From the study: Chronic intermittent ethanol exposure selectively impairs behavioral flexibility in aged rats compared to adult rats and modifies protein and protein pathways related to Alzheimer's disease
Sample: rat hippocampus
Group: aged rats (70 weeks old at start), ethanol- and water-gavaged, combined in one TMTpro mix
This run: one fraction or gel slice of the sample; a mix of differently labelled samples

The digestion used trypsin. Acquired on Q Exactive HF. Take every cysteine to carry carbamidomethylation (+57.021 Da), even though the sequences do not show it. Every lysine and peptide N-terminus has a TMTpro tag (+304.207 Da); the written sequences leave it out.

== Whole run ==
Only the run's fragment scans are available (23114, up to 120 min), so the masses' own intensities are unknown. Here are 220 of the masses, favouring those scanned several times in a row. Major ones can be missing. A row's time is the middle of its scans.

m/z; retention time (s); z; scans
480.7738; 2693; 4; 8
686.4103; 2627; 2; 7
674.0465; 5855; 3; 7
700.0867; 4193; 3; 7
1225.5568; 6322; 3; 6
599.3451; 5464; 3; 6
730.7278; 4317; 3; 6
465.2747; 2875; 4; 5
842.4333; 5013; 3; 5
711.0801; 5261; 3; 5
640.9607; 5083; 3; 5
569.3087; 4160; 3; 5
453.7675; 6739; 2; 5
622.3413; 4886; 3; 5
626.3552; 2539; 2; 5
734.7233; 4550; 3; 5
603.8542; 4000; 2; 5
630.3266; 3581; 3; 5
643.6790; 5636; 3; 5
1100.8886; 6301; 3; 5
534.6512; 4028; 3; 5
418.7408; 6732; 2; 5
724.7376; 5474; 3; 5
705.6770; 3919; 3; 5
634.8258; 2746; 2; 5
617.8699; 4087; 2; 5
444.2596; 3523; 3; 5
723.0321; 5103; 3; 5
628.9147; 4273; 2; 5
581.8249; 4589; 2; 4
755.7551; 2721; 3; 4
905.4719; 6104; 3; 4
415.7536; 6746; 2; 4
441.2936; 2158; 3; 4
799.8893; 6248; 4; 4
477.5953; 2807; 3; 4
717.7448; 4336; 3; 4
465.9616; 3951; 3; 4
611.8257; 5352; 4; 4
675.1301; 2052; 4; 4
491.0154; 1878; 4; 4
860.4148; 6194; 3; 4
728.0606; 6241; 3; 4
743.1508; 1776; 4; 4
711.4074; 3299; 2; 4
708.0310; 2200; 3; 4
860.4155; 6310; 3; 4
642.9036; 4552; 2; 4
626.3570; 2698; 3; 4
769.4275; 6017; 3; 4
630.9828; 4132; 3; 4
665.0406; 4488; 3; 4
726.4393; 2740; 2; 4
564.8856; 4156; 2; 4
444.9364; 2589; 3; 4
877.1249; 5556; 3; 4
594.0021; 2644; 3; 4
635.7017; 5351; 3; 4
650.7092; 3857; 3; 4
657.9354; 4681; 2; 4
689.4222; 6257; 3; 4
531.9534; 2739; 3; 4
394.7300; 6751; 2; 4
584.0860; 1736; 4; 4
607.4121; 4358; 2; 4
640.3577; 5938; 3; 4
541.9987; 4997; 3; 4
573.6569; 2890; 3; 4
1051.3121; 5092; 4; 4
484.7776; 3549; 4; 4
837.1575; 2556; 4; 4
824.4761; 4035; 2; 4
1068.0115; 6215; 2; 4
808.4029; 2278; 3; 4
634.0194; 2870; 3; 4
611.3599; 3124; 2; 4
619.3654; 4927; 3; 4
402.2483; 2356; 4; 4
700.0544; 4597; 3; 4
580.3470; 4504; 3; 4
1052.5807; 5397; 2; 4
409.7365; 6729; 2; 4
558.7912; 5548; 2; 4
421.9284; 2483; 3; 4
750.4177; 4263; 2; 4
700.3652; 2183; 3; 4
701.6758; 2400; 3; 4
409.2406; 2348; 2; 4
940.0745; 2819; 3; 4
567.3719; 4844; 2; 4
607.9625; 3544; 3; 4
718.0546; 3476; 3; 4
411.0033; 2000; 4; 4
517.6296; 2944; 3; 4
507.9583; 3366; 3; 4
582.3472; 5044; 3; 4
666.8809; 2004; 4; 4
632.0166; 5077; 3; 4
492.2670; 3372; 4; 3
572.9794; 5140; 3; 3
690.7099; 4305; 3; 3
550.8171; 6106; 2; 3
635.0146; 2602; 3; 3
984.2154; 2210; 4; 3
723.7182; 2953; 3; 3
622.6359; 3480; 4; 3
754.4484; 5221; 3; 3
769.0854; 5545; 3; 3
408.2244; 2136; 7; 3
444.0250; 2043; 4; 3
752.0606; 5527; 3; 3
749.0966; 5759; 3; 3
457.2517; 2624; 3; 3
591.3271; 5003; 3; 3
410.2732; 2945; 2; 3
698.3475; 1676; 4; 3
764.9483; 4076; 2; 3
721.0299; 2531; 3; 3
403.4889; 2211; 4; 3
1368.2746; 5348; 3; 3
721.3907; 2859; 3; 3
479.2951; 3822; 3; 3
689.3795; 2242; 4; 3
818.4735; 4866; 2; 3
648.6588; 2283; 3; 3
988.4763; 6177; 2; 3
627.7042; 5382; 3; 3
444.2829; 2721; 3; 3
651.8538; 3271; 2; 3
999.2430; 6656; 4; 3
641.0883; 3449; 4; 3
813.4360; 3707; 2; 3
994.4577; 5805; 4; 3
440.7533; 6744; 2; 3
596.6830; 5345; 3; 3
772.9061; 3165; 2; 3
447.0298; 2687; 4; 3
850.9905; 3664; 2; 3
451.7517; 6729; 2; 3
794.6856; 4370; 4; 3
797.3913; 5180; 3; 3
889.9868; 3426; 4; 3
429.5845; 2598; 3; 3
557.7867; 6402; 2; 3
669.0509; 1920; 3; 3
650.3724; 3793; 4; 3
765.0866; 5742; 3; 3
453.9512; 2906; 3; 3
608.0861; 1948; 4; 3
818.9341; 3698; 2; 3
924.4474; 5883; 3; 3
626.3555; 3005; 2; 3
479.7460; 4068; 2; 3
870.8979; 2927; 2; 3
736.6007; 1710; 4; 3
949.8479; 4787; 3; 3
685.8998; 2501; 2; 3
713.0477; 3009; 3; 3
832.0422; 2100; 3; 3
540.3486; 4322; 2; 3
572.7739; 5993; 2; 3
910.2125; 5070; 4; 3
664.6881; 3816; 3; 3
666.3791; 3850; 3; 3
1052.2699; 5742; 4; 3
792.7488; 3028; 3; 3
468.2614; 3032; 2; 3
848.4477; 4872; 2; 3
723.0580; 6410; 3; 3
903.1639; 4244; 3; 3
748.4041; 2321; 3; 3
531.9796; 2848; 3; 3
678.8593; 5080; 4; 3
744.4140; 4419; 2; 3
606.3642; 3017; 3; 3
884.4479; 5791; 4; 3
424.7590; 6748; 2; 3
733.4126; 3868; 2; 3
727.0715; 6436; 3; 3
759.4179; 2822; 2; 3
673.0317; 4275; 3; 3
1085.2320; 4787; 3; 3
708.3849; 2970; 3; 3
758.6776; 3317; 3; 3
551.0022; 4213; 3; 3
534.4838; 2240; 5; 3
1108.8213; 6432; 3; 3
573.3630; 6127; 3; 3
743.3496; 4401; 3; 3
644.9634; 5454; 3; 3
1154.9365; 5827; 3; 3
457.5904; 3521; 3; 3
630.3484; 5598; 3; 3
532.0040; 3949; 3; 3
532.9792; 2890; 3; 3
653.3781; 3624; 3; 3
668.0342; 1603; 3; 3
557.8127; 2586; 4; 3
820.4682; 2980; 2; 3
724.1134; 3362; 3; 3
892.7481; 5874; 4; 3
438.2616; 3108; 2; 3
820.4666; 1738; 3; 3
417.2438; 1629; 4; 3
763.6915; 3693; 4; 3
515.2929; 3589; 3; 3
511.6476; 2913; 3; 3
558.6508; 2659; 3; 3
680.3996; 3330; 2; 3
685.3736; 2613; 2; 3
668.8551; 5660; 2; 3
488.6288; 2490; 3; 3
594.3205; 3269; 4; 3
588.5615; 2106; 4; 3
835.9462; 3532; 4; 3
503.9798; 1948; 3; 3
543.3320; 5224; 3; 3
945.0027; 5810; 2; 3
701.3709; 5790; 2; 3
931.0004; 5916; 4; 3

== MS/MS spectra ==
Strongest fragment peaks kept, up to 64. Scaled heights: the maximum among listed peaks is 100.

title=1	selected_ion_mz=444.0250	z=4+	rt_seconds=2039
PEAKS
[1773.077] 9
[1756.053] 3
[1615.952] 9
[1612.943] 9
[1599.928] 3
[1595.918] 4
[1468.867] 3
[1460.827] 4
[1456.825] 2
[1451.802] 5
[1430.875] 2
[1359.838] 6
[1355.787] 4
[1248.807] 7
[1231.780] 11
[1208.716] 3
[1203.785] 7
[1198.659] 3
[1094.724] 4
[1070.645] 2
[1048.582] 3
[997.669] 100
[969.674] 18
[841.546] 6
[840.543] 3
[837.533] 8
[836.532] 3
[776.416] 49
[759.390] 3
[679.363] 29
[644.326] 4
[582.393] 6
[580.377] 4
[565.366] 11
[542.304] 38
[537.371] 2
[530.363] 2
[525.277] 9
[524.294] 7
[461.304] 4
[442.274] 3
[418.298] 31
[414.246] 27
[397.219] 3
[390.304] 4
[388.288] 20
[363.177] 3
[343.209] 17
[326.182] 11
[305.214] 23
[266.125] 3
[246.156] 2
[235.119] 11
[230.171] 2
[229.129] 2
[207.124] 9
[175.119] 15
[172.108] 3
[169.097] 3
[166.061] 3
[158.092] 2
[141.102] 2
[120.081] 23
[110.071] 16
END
Assignment: LFKPHQAPAR
Probability: 0.99
Runners-up: -
Assignments:
  110.071 imm(H)
  120.081 imm(F)
  141.102 AP-CO internal
  158.092 y1-NH3
  169.097 AP internal
  172.108 y3^2
  175.119 y1
  207.124 PH-CO internal
  229.129 y2-NH3
  235.119 PH internal
  246.156 y2
  266.125 HQ internal
  305.214 cleaved tag
  326.182 y3-NH3
  343.209 y3
  363.177 PHQ internal
  390.304 a1
  397.219 y4-NH3
  414.246 y4
  418.298 b1
  525.277 y5-NH3
  530.363 KP internal
  537.371 a2
  542.304 y5
  565.366 b2
  580.377 FK internal
  679.363 y6
  759.390 y7-NH3
  776.416 y7
  969.674 a3
  997.669 b3
  1094.724 b4
  1203.785 a5
  1208.716 y8
  1231.780 b5
  1355.787 y9
  1359.838 b6
  1430.875 b7
  1773.077 precursor

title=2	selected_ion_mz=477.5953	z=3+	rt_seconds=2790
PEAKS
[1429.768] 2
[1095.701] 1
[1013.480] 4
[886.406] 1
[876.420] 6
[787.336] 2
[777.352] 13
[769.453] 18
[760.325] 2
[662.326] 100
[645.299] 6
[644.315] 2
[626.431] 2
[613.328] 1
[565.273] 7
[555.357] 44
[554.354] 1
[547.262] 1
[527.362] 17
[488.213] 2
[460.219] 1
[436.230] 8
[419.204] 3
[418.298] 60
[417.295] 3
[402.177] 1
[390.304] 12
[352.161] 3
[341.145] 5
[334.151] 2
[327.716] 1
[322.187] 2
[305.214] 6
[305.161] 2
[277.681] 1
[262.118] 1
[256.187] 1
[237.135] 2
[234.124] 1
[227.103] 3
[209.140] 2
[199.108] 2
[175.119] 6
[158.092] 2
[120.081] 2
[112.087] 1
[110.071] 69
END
Assignment: LHVDPENFR
Probability: 0.99
Runners-up: -
Assignments:
  110.071 imm(H)
  112.087 imm(R-NH3)
  120.081 imm(F)
  158.092 y1-NH3
  175.119 y1
  199.108 PE-CO internal
  209.140 HV-CO internal
  227.103 PE internal
  234.124 NF-CO internal
  237.135 HV internal
  262.118 NF internal
  305.161 y2-NH3
  305.214 cleaved tag
  322.187 y2
  327.716 b3^2
  341.145 PEN internal
  352.161 HVD internal
  390.304 a1
  418.298 b1
  419.204 y3-NH3
  436.230 y3
  488.213 PENF internal
  527.362 a2
  547.262 y4-H2O
  555.357 b2
  565.273 y4
  626.431 a3
  644.315 y5-H2O
  645.299 y5-NH3
  662.326 y5
  760.325 y6-NH3
  769.453 b4
  777.352 y6
  876.420 y7
  1013.480 y8

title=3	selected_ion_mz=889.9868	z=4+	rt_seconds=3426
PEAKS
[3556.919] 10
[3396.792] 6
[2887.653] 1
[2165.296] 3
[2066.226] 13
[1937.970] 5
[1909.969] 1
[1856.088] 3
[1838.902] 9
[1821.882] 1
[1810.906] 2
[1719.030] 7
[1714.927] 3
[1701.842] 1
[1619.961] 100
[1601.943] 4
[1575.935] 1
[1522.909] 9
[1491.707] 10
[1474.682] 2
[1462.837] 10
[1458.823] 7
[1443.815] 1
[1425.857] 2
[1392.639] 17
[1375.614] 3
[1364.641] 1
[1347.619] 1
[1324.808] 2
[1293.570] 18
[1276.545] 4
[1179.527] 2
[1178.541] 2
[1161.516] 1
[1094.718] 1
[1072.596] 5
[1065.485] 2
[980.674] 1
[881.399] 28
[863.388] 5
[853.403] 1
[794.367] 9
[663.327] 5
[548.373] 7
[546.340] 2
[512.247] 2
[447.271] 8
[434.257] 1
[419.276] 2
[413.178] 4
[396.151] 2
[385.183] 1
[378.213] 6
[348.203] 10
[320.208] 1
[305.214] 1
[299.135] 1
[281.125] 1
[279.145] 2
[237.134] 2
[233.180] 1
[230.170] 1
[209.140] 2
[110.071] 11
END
Assignment: ENDMSPSNNVVPIHVPPTTENKPK
Probability: 0.99
Runners-up: -
Assignments:
  110.071 imm(H)
  209.140 HV-CO internal
  237.134 HV internal
  281.125 PSN-H2O internal
  299.135 PSN internal
  305.214 cleaved tag
  348.203 PIH internal
  413.178 PSNN internal
  434.257 b1
  447.271 VPIH internal
  512.247 PSNNV internal
  548.373 y2
  663.327 b3
  794.367 b4
  853.403 a5
  863.388 b5-H2O
  881.399 b5
  980.674 y3
  1065.485 b7
  1094.718 y4
  1161.516 b8-H2O
  1179.527 b8
  1276.545 b9-NH3
  1293.570 b9
  1324.808 y6
  1364.641 a10
  1375.614 b10-NH3
  1392.639 b10
  1425.857 y7
  1474.682 b11-NH3
  1491.707 b11
  1522.909 y8
  1601.943 y9-H2O
  1619.961 y9
  1701.842 b13
  1719.030 y10
  1810.906 a14
  1821.882 b14-NH3
  1838.902 b14
  1856.088 y11
  1909.969 a15
  1937.970 b15
  2066.226 y13
  2165.296 y14
  3556.919 precursor

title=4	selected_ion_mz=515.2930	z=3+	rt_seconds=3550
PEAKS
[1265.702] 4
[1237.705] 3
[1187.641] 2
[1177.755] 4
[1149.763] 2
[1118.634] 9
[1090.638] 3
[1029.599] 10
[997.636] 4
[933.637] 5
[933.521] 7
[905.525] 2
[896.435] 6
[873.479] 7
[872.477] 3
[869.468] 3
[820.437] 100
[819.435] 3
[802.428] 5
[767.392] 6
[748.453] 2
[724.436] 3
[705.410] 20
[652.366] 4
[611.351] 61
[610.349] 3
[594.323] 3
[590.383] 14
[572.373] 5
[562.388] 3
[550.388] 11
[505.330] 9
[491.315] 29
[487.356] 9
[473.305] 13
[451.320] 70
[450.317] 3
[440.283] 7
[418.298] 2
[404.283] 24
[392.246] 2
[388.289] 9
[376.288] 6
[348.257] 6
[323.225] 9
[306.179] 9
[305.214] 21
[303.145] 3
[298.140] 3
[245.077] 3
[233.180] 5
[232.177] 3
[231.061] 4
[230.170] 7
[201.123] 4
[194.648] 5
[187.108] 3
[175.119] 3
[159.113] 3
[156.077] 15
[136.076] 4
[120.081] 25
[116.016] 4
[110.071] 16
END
Assignment: VSVDDLCK
Probability: 0.99
Runners-up: -
Assignments:
  159.113 SV-CO internal
  187.108 SV internal
  231.061 DD internal
  305.214 cleaved tag
  306.179 y2^2
  376.288 a1
  404.283 b1
  451.320 y1
  473.305 b2-H2O
  491.315 b2
  562.388 a3
  572.373 b3-H2O
  590.383 b3
  594.323 y2-NH3
  611.351 y2
  705.410 b4
  724.436 y3
  802.428 b5-H2O
  820.437 b5
  905.525 a6
  933.521 b6

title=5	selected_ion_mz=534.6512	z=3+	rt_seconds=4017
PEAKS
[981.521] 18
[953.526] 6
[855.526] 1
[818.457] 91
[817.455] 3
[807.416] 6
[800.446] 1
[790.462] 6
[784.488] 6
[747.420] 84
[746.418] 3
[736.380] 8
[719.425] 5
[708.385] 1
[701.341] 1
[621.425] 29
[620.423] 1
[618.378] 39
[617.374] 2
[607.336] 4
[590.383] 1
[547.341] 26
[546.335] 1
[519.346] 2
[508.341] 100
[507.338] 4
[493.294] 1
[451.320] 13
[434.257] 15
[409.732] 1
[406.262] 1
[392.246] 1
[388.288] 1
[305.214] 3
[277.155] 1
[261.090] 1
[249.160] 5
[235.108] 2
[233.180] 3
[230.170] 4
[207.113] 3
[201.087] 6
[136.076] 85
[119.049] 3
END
Assignment: EIAEAYLGK
Probability: 0.99
Runners-up: -
Assignments:
  136.076 imm(Y)
  201.087 AE internal
  207.113 AY-CO internal
  235.108 AY internal
  249.160 YL-CO internal
  277.155 YL internal
  305.214 cleaved tag
  406.262 a1
  434.257 b1
  451.320 y1
  508.341 y2
  519.346 a2
  547.341 b2
  590.383 a3
  618.378 b3
  621.425 y3
  719.425 a4
  747.420 b4
  784.488 y4
  790.462 a5
  800.446 b5-H2O
  818.457 b5
  855.526 y5
  953.526 a6
  981.521 b6

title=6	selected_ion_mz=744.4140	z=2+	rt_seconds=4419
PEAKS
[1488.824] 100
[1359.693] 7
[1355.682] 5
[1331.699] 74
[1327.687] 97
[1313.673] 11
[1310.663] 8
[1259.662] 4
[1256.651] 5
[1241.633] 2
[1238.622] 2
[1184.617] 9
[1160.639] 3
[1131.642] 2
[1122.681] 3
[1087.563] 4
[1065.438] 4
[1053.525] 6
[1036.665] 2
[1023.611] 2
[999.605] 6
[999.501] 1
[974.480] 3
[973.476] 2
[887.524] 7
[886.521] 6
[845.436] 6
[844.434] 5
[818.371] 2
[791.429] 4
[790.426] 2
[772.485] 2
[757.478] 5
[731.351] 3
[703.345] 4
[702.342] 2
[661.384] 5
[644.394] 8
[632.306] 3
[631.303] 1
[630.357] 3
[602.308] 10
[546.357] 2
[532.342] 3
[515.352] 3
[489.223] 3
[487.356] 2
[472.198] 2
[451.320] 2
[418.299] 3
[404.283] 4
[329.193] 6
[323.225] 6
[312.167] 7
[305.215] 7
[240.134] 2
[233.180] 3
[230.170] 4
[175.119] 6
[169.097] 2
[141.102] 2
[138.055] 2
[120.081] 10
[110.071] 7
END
Assignment: PLELELCPGR
Probability: 0.90
Runners-up: -
Assignments:
  175.119 y1
  305.215 cleaved tag
  312.167 y3-NH3
  329.193 y3
  472.198 y4-NH3
  487.356 a2
  489.223 y4
  515.352 b2
  602.308 y5
  644.394 b3
  731.351 y6
  757.478 b4
  844.434 y7
  886.521 b5
  887.524 b5 M+1
  973.476 y8
  999.605 b6
Apparently also in the isolation window: VQEEFDIDMDAPETER, 3+, precursor 743.35. Ions: b2 532.342, y5 631.303, b3 661.384, y6 702.342, b4 790.426

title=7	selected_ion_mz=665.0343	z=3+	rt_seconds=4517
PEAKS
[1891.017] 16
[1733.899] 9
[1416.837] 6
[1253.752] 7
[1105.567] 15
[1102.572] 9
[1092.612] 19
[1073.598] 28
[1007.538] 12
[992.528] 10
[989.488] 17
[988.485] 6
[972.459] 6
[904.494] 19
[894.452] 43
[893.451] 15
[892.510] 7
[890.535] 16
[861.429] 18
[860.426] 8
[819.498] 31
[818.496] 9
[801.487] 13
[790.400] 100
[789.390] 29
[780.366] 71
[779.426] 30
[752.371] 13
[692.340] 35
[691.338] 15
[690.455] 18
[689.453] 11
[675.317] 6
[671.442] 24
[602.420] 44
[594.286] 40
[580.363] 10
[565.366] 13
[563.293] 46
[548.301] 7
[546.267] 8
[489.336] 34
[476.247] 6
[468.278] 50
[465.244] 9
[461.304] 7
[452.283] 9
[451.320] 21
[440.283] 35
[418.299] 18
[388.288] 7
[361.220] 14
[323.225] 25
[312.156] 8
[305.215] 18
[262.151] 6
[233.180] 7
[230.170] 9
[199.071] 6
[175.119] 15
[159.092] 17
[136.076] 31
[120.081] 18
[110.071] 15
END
Assignment: LALSEANSLVQSDVSR
Probability: 0.99
Runners-up: -
Assignments:
  175.119 y1
  262.151 y2
  305.215 cleaved tag
  361.220 y3
  418.299 b1
  476.247 y4
  489.336 b2
  602.420 b3
  671.442 b4-H2O
  689.453 b4
  691.338 y6
  790.400 y7
  818.496 b5

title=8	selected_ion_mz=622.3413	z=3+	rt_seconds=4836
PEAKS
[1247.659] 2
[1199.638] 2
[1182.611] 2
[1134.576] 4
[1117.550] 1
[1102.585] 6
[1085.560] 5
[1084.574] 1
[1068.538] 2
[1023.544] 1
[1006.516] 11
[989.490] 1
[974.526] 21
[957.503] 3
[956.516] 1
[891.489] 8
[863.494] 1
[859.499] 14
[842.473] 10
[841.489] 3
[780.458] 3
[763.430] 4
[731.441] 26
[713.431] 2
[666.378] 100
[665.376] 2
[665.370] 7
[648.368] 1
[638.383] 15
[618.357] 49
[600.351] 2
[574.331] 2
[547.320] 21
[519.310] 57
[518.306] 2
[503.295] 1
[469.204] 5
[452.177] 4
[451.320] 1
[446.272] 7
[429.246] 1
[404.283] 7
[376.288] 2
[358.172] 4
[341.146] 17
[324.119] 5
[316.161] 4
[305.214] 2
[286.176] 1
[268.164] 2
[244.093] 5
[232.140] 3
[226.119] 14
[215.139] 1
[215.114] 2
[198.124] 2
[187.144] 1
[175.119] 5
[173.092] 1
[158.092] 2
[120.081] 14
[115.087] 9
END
Assignment: VDFPQDQLATLTGR
Probability: 0.99
Runners-up: -
Assignments:
  120.081 imm(F)
  158.092 y1-NH3
  173.092 AT internal
  175.119 y1
  187.144 TL-CO internal
  198.124 PQ-CO internal
  215.114 y2-NH3
  215.139 TL internal
  226.119 PQ internal
  232.140 y2
  244.093 QD internal
  268.164 LAT-H2O internal
  286.176 LAT internal
  305.214 cleaved tag
  316.161 y3-NH3
  341.146 PQD internal
  376.288 a1
  404.283 b1
  429.246 y4-NH3
  446.272 y4
  469.204 PQDQ internal
  519.310 b2
  547.320 y5
  600.351 y6-H2O
  618.357 y6
  638.383 a3
  648.368 b3-H2O
  666.378 b3
  713.431 y7-H2O
  731.441 y7
  763.430 b4
  841.489 y8-H2O
  842.473 y8-NH3
  859.499 y8
  863.494 a5
  891.489 b5
  956.516 y9-H2O
  957.503 y9-NH3
  974.526 y9
  989.490 b6-NH3
  1006.516 b6
  1084.574 y10-H2O
  1085.560 y10-NH3
  1102.585 y10
  1117.550 b7-NH3
  1134.576 b7
  1182.611 y11-NH3
  1199.638 y11
  1247.659 b8

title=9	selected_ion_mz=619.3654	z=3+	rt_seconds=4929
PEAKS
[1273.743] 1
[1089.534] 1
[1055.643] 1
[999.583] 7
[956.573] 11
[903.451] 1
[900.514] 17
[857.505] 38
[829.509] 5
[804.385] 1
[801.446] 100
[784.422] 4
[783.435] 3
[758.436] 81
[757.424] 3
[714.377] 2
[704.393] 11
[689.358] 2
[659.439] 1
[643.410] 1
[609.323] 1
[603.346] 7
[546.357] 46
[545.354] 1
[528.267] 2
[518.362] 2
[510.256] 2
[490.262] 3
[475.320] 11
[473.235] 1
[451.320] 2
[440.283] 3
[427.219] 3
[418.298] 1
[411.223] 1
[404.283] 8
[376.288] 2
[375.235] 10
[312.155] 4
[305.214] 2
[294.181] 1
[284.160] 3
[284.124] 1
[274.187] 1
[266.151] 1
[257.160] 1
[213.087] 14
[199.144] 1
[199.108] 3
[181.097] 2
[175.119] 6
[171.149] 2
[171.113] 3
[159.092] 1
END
Assignment: VAAPDVVVPTLDTVR
Probability: 0.99
Runners-up: -
Assignments:
  171.113 PT-CO internal
  171.149 VV-CO internal
  175.119 y1
  181.097 PT-H2O internal
  199.108 PT internal
  199.144 VV internal
  213.087 PD internal
  257.160 y2-NH3
  274.187 y2
  284.124 APD internal
  305.214 cleaved tag
  312.155 PDV internal
  375.235 y3
  376.288 a1
  404.283 b1
  411.223 PDVV internal
  427.219 PTLD internal
  473.235 y4-NH3
  475.320 b2
  490.262 y4
  518.362 a3
  528.267 PTLDT internal
  546.357 b3
  603.346 y5
  643.410 b4
  704.393 y6
  758.436 b5
  783.435 y7-H2O
  784.422 y7-NH3
  801.446 y7
  829.509 a6
  857.505 b6
  900.514 y8
  956.573 b7
  999.583 y9
  1055.643 b8

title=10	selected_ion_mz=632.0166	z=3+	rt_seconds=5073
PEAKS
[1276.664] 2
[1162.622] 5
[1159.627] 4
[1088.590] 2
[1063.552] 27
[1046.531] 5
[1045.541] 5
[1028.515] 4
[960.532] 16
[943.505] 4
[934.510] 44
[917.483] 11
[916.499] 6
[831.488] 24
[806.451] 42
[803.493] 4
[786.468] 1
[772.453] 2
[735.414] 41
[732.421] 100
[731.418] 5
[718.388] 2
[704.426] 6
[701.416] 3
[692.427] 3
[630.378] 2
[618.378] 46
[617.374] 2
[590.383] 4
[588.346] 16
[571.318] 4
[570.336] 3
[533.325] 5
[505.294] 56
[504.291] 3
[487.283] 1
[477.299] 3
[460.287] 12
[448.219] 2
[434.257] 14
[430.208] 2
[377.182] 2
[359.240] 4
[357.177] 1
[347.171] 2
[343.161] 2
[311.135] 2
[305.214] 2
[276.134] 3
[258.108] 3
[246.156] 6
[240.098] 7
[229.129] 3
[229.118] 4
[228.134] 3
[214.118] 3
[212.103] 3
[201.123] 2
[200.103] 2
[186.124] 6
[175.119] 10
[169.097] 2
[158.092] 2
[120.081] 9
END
Assignment: EAINVEQAFQTIAR
Probability: 0.99
Runners-up: -
Assignments:
  120.081 imm(F)
  158.092 y1-NH3
  175.119 y1
  186.124 NV-CO internal
  200.103 QA internal
  201.123 VE-CO internal
  214.118 NV internal
  228.134 IN internal
  229.118 VE internal
  229.129 y2-NH3
  240.098 EQ-H2O internal
  246.156 y2
  258.108 EQ internal
  276.134 FQ internal
  305.214 cleaved tag
  343.161 NVE internal
  347.171 QAF internal
  357.177 VEQ internal
  359.240 y3
  377.182 FQT internal
  434.257 b1
  448.219 AFQT internal
  460.287 y4
  477.299 a2
  487.283 b2-H2O
  505.294 b2
  570.336 y5-H2O
  571.318 y5-NH3
  588.346 y5
  590.383 a3
  618.378 b3
  704.426 a4
  718.388 y6-NH3
  732.421 b4
  735.414 y6
  803.493 a5
  806.451 y7
  831.488 b5
  916.499 y8-H2O
  917.483 y8-NH3
  934.510 y8
  943.505 b6-NH3
  960.532 b6
  1045.541 y9-H2O
  1046.531 y9-NH3
  1063.552 y9
  1088.590 b7
  1159.627 b8
  1162.622 y10
  1276.664 y11

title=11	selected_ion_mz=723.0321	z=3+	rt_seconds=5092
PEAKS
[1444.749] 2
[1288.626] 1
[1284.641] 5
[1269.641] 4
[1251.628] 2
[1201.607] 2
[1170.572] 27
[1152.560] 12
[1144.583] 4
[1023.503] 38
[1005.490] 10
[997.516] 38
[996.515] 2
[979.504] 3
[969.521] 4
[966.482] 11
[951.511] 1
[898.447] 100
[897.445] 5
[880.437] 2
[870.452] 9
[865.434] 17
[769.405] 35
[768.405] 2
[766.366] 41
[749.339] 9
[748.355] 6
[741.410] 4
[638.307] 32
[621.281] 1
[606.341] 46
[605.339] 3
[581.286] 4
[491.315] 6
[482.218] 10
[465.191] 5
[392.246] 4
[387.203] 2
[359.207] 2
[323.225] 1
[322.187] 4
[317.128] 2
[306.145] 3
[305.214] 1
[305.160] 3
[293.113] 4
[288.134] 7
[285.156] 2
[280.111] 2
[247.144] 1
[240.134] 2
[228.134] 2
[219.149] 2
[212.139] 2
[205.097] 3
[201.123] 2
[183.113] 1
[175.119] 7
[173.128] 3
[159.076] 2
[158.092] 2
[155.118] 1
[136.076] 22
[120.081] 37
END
Assignment: SVDYEVFGTVQGVCFR
Probability: 0.99
Runners-up: -
Assignments:
  120.081 imm(F)
  136.076 imm(Y)
  158.092 y1-NH3
  159.076 GT internal
  173.128 TV-CO internal
  175.119 y1
  183.113 TV-H2O internal
  201.123 TV internal
  205.097 FG internal
  219.149 VF-CO internal
  228.134 VQ internal
  247.144 VF internal
  285.156 VQG internal
  288.134 FGT-H2O internal
  293.113 YE internal
  305.160 y2-NH3
  305.214 cleaved tag
  306.145 FGT internal
  317.128 GVC internal
  322.187 y2
  392.246 b1
  465.191 y3-NH3
  482.218 y3
  491.315 b2
  581.286 y4
  606.341 b3
  621.281 y5-NH3
  638.307 y5
  741.410 a4
  749.339 y6-NH3
  766.366 y6
  769.405 b4
  865.434 y7
  870.452 a5
  880.437 b5-H2O
  898.447 b5
  966.482 y8
  969.521 a6
  979.504 b6-H2O
  997.516 b6
  1005.490 y9-H2O
  1023.503 y9
  1144.583 b7
  1152.560 y10-H2O
  1170.572 y10
  1201.607 b8
  1251.628 y11-H2O
  1269.641 y11
  1284.641 b9-H2O

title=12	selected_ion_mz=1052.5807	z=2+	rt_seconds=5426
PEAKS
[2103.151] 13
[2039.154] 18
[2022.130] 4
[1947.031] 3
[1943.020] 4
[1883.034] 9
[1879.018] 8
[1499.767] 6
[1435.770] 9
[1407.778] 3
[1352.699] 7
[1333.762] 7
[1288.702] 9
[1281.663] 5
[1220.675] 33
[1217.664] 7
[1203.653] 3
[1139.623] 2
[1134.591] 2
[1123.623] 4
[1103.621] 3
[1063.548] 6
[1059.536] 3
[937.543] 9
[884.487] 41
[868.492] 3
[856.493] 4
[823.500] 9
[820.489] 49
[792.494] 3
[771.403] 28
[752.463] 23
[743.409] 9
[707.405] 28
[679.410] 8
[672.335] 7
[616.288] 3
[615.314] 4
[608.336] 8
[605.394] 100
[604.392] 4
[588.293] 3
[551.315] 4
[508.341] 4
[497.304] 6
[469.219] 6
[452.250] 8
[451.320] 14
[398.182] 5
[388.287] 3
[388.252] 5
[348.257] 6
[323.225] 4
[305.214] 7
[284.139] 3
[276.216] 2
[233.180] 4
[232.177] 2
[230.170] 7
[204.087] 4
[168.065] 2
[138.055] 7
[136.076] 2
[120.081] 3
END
Assignment: M(ox)YGVLPWNAFPGK
Probability: 0.99
Runners-up: -
Assignments:
  120.081 imm(F)
  136.076 imm(Y)
  284.139 PW internal
  305.214 cleaved tag
  398.182 PWN internal
  451.320 y1
  452.250 b1
  469.219 PWNA internal
  508.341 y2
  551.315 b2-CH4SO
  605.394 y3
  608.336 b3-CH4SO
  615.314 b2
  616.288 PWNAF internal
  672.335 b3
  707.405 b4-CH4SO
  743.409 a4
  752.463 y4
  771.403 b4
  820.489 b5-CH4SO
  823.500 y5
  856.493 a5
  884.487 b5
  937.543 y6
  1103.621 b7-CH4SO
  1123.623 y7
  1203.653 y8-NH3
  1217.664 b8-CH4SO
  1220.675 y8
  1281.663 b8
  1288.702 b9-CH4SO
  1333.762 y9
  1352.699 b9
  1435.770 b10-CH4SO
  1499.767 b10

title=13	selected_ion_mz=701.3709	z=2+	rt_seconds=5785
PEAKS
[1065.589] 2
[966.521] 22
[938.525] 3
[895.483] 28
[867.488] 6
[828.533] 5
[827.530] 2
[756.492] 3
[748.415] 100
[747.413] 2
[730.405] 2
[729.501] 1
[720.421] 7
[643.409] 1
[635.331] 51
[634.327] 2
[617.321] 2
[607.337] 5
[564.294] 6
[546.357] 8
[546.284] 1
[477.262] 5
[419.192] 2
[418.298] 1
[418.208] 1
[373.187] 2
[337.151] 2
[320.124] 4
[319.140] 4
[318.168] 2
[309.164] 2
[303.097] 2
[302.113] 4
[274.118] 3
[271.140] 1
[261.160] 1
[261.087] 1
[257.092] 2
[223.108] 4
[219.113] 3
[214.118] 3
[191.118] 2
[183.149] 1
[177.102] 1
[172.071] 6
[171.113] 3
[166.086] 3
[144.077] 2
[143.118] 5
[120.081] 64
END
Assignment: GDSALFAVNGF
Probability: 0.99
Runners-up: -
Assignments:
  120.081 imm(F)
  143.118 AV-CO internal
  144.077 NG-CO internal
  166.086 y1
  171.113 AV internal
  172.071 NG internal
  191.118 FA-CO internal
  214.118 VN internal
  219.113 FA internal
  223.108 y2
  261.160 LF internal
  271.140 VNG internal
  319.140 y3-H2O
  320.124 y3-NH3
  337.151 y3
  418.208 y4-H2O
  419.192 y4-NH3
  477.262 b2
  546.284 b3-H2O
  564.294 b3
  607.337 a4
  617.321 b4-H2O
  635.331 b4
  720.421 a5
  730.405 b5-H2O
  748.415 b5
  867.488 a6
  895.483 b6
  938.525 a7
  966.521 b7
  1065.589 b8

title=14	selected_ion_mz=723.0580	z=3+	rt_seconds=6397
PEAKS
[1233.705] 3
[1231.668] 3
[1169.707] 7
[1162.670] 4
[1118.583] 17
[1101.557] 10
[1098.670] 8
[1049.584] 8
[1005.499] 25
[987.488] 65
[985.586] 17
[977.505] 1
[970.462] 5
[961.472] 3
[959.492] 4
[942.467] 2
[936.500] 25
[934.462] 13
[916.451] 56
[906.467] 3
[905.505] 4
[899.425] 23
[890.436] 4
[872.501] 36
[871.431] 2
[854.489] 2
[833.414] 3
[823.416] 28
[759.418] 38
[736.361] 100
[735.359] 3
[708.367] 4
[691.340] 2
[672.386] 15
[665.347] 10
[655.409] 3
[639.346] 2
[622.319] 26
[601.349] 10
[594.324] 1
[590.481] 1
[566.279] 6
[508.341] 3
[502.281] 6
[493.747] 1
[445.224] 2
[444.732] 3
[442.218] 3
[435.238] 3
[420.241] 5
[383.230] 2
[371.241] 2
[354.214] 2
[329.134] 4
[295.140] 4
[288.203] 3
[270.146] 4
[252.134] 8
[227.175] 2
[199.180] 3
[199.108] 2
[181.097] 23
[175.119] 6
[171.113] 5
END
Assignment: DMANPTALLLSAVMM(ox)LR
Probability: 0.95
Runners-up: -
Assignments:
  171.113 AV internal
  175.119 y1
  181.097 PT-H2O internal
  199.108 PT internal
  199.180 LL-CO internal
  227.175 LL internal
  252.134 PTA-H2O internal
  270.146 PTA internal
  288.203 y2
  371.241 y3-CH4SO
  383.230 PTAL internal
  420.241 b1
  435.238 y3
  502.281 y4-CH4SO
  566.279 y4
  594.324 a3
  601.349 y5-CH4SO
  622.319 b3
  665.347 y5
  672.386 y6-CH4SO
  708.367 a4
  736.361 b4
  759.418 y7-CH4SO
  823.416 y7
  833.414 b5
  872.501 y8-CH4SO
  906.467 a6
  916.451 b6-H2O
  934.462 b6
  936.500 y8
  977.505 a7
  985.586 y9-CH4SO
  987.488 b7-H2O
  1005.499 b7
  1049.584 y9
  1098.670 y10-CH4SO
  1101.557 b8-NH3
  1118.583 b8
  1162.670 y10
  1169.707 y11-CH4SO
  1231.668 b9
  1233.705 y11

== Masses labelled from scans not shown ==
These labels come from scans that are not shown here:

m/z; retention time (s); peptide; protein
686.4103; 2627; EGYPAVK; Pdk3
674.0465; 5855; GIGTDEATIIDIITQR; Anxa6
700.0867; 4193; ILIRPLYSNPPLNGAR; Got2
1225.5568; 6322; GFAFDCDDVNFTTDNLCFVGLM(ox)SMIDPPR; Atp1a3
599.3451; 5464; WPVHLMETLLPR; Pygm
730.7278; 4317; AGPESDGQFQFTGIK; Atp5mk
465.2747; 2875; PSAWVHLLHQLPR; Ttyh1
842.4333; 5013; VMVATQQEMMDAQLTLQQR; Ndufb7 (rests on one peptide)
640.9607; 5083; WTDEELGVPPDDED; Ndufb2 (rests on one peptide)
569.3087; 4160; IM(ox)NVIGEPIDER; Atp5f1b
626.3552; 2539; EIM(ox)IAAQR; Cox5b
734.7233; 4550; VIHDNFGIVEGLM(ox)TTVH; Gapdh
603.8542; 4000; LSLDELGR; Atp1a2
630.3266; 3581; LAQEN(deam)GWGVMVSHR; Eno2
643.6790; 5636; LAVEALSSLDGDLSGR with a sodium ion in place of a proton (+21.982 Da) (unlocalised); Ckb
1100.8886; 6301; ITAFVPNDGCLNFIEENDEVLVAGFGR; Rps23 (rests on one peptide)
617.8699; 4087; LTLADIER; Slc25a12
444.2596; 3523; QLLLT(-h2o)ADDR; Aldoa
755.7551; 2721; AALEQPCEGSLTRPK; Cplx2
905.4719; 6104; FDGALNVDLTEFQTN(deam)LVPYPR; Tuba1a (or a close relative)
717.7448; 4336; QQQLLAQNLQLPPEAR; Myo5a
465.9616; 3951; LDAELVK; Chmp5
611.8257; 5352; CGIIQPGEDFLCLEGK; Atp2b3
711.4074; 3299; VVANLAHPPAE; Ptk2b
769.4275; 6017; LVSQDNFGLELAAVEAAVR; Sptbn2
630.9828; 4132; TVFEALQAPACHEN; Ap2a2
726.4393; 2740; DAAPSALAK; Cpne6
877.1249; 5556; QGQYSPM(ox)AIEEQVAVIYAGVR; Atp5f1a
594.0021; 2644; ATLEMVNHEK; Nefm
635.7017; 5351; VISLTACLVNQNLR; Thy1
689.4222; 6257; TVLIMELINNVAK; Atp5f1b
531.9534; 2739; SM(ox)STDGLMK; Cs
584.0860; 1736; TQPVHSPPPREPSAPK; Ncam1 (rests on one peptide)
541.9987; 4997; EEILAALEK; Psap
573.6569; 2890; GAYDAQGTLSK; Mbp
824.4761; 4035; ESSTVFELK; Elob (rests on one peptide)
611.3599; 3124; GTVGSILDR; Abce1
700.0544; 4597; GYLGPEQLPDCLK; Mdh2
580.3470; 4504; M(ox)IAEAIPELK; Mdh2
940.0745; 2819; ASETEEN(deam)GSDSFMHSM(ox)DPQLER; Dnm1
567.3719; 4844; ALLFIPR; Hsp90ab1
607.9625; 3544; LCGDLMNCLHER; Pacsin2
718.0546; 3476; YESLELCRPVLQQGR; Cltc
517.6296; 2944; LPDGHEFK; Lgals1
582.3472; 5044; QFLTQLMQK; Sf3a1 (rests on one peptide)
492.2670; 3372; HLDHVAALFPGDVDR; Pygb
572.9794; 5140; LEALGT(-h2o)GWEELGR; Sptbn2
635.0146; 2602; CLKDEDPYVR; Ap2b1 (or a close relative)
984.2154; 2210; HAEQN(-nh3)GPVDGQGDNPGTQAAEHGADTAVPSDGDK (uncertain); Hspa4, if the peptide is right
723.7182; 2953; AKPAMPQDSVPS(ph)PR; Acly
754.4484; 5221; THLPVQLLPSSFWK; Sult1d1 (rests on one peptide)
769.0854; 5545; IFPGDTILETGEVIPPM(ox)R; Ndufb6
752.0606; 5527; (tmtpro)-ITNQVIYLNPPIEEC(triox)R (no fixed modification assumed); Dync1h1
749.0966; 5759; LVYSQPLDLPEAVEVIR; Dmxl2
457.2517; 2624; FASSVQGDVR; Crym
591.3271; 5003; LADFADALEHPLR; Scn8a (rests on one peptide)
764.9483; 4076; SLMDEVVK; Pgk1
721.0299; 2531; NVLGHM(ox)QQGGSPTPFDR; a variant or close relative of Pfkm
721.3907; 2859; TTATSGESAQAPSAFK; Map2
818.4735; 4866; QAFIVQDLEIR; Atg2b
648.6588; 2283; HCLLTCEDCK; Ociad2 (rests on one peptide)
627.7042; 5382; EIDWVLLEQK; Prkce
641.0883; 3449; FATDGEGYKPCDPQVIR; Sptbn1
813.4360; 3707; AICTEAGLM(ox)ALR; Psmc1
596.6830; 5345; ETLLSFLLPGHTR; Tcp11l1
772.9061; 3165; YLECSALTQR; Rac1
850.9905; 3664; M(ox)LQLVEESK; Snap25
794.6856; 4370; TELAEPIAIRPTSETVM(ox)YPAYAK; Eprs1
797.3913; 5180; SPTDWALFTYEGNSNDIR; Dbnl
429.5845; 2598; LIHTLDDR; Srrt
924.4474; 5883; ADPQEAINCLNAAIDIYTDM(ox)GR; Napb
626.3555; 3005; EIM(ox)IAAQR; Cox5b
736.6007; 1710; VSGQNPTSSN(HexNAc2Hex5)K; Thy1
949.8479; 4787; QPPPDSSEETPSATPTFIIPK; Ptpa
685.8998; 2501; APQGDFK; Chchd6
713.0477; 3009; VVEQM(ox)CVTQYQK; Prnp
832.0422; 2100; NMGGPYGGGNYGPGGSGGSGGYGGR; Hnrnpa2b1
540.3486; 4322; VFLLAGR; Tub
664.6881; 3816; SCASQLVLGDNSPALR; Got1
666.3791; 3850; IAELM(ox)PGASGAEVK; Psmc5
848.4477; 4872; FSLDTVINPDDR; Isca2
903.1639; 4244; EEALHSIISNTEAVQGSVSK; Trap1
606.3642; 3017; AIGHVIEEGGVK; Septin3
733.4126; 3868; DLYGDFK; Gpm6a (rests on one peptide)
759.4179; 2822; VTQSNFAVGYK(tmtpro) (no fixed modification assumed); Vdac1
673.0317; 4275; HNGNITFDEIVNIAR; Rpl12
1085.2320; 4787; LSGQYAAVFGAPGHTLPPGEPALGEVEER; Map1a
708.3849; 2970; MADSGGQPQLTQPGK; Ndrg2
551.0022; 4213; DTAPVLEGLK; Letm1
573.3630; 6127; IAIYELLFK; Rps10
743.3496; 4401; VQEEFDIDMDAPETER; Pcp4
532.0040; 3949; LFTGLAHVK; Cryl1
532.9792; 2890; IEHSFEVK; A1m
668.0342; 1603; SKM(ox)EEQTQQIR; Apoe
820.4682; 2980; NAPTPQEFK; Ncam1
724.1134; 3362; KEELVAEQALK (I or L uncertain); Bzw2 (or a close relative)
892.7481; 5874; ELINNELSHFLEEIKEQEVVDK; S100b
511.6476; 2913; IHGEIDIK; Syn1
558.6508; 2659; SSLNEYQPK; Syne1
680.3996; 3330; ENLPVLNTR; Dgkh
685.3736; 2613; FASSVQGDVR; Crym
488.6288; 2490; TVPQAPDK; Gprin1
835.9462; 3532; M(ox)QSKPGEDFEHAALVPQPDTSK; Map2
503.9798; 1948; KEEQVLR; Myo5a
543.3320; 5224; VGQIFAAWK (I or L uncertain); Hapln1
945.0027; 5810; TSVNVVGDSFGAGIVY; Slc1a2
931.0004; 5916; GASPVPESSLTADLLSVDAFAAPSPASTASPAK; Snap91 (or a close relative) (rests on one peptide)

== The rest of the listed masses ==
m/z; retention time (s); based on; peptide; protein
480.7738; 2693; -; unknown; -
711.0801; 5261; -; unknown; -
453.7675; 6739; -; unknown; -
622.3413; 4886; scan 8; VDFPQDQLATLTGR; Mdh2
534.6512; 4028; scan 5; EIAEAYLGK; Hspa8
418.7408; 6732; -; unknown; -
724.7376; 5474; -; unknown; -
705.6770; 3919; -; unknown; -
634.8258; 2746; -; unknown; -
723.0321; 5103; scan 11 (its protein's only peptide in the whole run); SVDYEVFGTVQGVCFR; Acyp2 (rests on one peptide)
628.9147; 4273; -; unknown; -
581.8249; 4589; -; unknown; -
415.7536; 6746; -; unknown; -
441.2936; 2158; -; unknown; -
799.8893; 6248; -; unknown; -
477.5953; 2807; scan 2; LHVDPENFR; Hbb (or a close relative)
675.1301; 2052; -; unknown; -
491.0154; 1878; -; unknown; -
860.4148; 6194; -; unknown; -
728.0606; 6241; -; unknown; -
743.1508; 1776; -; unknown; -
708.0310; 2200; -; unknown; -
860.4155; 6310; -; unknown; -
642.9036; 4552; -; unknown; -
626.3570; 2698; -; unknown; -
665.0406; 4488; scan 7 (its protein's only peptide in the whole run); LALSEANSLVQSDVSR; Timm29 (rests on one peptide)
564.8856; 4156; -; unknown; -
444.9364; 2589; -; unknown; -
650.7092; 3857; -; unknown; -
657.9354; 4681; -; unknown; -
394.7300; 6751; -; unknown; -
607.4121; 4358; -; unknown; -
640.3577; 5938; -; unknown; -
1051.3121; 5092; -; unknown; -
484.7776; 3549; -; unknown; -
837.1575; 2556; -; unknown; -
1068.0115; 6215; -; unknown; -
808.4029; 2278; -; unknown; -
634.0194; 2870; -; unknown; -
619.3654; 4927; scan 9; VAAPDVVVPTLDTVR; Dync1h1
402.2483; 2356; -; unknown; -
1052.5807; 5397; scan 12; M(ox)YGVLPWNAFPGK; Plp1
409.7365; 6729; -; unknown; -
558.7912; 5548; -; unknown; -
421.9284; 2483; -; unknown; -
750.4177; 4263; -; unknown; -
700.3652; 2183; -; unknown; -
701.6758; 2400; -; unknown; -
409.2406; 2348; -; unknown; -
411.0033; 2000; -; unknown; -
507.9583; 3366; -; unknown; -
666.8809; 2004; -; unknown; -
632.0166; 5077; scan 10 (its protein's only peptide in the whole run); EAINVEQAFQTIAR; Rab7a (rests on one peptide)
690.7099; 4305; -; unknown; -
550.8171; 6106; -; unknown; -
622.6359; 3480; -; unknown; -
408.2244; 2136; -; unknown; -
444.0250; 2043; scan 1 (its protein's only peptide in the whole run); LFKPHQAPAR; Eif3h (rests on one peptide)
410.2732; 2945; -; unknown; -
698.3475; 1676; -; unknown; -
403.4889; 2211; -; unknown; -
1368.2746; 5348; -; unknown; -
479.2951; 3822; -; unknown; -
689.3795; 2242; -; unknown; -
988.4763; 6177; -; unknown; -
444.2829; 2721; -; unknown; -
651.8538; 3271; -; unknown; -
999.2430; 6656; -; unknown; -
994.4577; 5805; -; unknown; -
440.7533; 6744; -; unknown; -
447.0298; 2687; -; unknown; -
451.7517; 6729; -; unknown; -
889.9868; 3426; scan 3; ENDMSPSNNVVPIHVPPTTENKPK; Rab11a
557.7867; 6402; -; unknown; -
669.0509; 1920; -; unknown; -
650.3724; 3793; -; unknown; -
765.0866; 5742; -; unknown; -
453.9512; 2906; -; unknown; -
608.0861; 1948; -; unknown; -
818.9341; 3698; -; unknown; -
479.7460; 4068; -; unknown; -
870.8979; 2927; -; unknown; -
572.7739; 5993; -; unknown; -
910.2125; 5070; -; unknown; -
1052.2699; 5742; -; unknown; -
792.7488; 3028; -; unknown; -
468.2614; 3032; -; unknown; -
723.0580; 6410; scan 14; DMANPTALLLSAVMM(ox)LR; Idh3a
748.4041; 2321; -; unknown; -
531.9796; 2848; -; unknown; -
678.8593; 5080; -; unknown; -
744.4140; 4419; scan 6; PLELELCPGR; Nans
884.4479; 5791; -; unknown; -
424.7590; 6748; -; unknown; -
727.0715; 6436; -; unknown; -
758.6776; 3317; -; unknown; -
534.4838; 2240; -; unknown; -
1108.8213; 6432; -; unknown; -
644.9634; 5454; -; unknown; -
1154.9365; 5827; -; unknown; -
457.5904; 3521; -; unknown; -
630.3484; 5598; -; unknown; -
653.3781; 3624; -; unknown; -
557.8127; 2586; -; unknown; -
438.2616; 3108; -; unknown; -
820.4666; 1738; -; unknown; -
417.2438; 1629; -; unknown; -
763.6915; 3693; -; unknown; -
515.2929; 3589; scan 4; VSVDDLCK; Smg1
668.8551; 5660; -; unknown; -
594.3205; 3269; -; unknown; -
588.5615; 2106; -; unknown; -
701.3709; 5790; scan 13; GDSALFAVNGF; Map1b (or a close relative)

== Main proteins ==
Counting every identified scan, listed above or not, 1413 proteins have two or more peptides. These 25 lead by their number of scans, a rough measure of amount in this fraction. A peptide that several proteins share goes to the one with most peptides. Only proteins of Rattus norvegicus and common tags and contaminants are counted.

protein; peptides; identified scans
Actin, cytoplasmic 2 (Actg1, P63259) (or a close relative); 13; 85
Gamma-enolase (Eno2, P07323); 14; 58
Tubulin alpha-1A chain (Tuba1a, P68370) (or a close relative); 22; 56
ATP synthase F(1) complex catalytic subunit beta, mitochondrial (Atp5f1b, P10719); 13; 56
Spectrin alpha chain, non-erythrocytic 1 (Sptan1, P16086); 32; 50
Sodium/potassium-transporting ATPase subunit alpha-3 (Atp1a3, P06687); 20; 45
ATP synthase F(1) complex subunit alpha, mitochondrial (Atp5f1a, P15999); 14; 43
Spectrin beta chain (Sptbn1, A6JQC5); 26; 42
Excitatory amino acid transporter 2 (Slc1a2, P31596); 10; 42
Cytoplasmic dynein 1 heavy chain 1 (Dync1h1, P38650); 26; 41
Malate dehydrogenase, mitochondrial (Mdh2, P04636); 8; 39
Creatine kinase B-type (Ckb, P07335); 7; 35
Heat shock 70 kDa protein 4 (Hspa4, O88600); 17; 34
Myelin proteolipid protein (Plp1, P60203); 7; 34
Dmx-like 2 (Dmxl2, A0A8I5ZMW1); 21; 32
Tubulin beta-4B chain (Tubb4b, Q6P9T8); 21; 30
Microtubule-associated protein 2 (Map2, P15146); 15; 29
Glyceraldehyde-3-phosphate dehydrogenase (Gapdh, P04797); 14; 29
Dynamin-1 (Dnm1, P21575); 15; 28
Aconitate hydratase, mitochondrial (Aco2, Q9ER34); 13; 27
Clathrin heavy chain 1 (Cltc, P11442); 14; 24
Dihydropyrimidinase-related protein 2 (Dpysl2, P47942); 12; 24
Fructose-bisphosphate aldolase A (Aldoa, P05065); 13; 23
Heat shock protein HSP 90-alpha (Hsp90aa1, P82995); 13; 22
Ankyrin 2 (Ank2, F1M5N3); 16; 21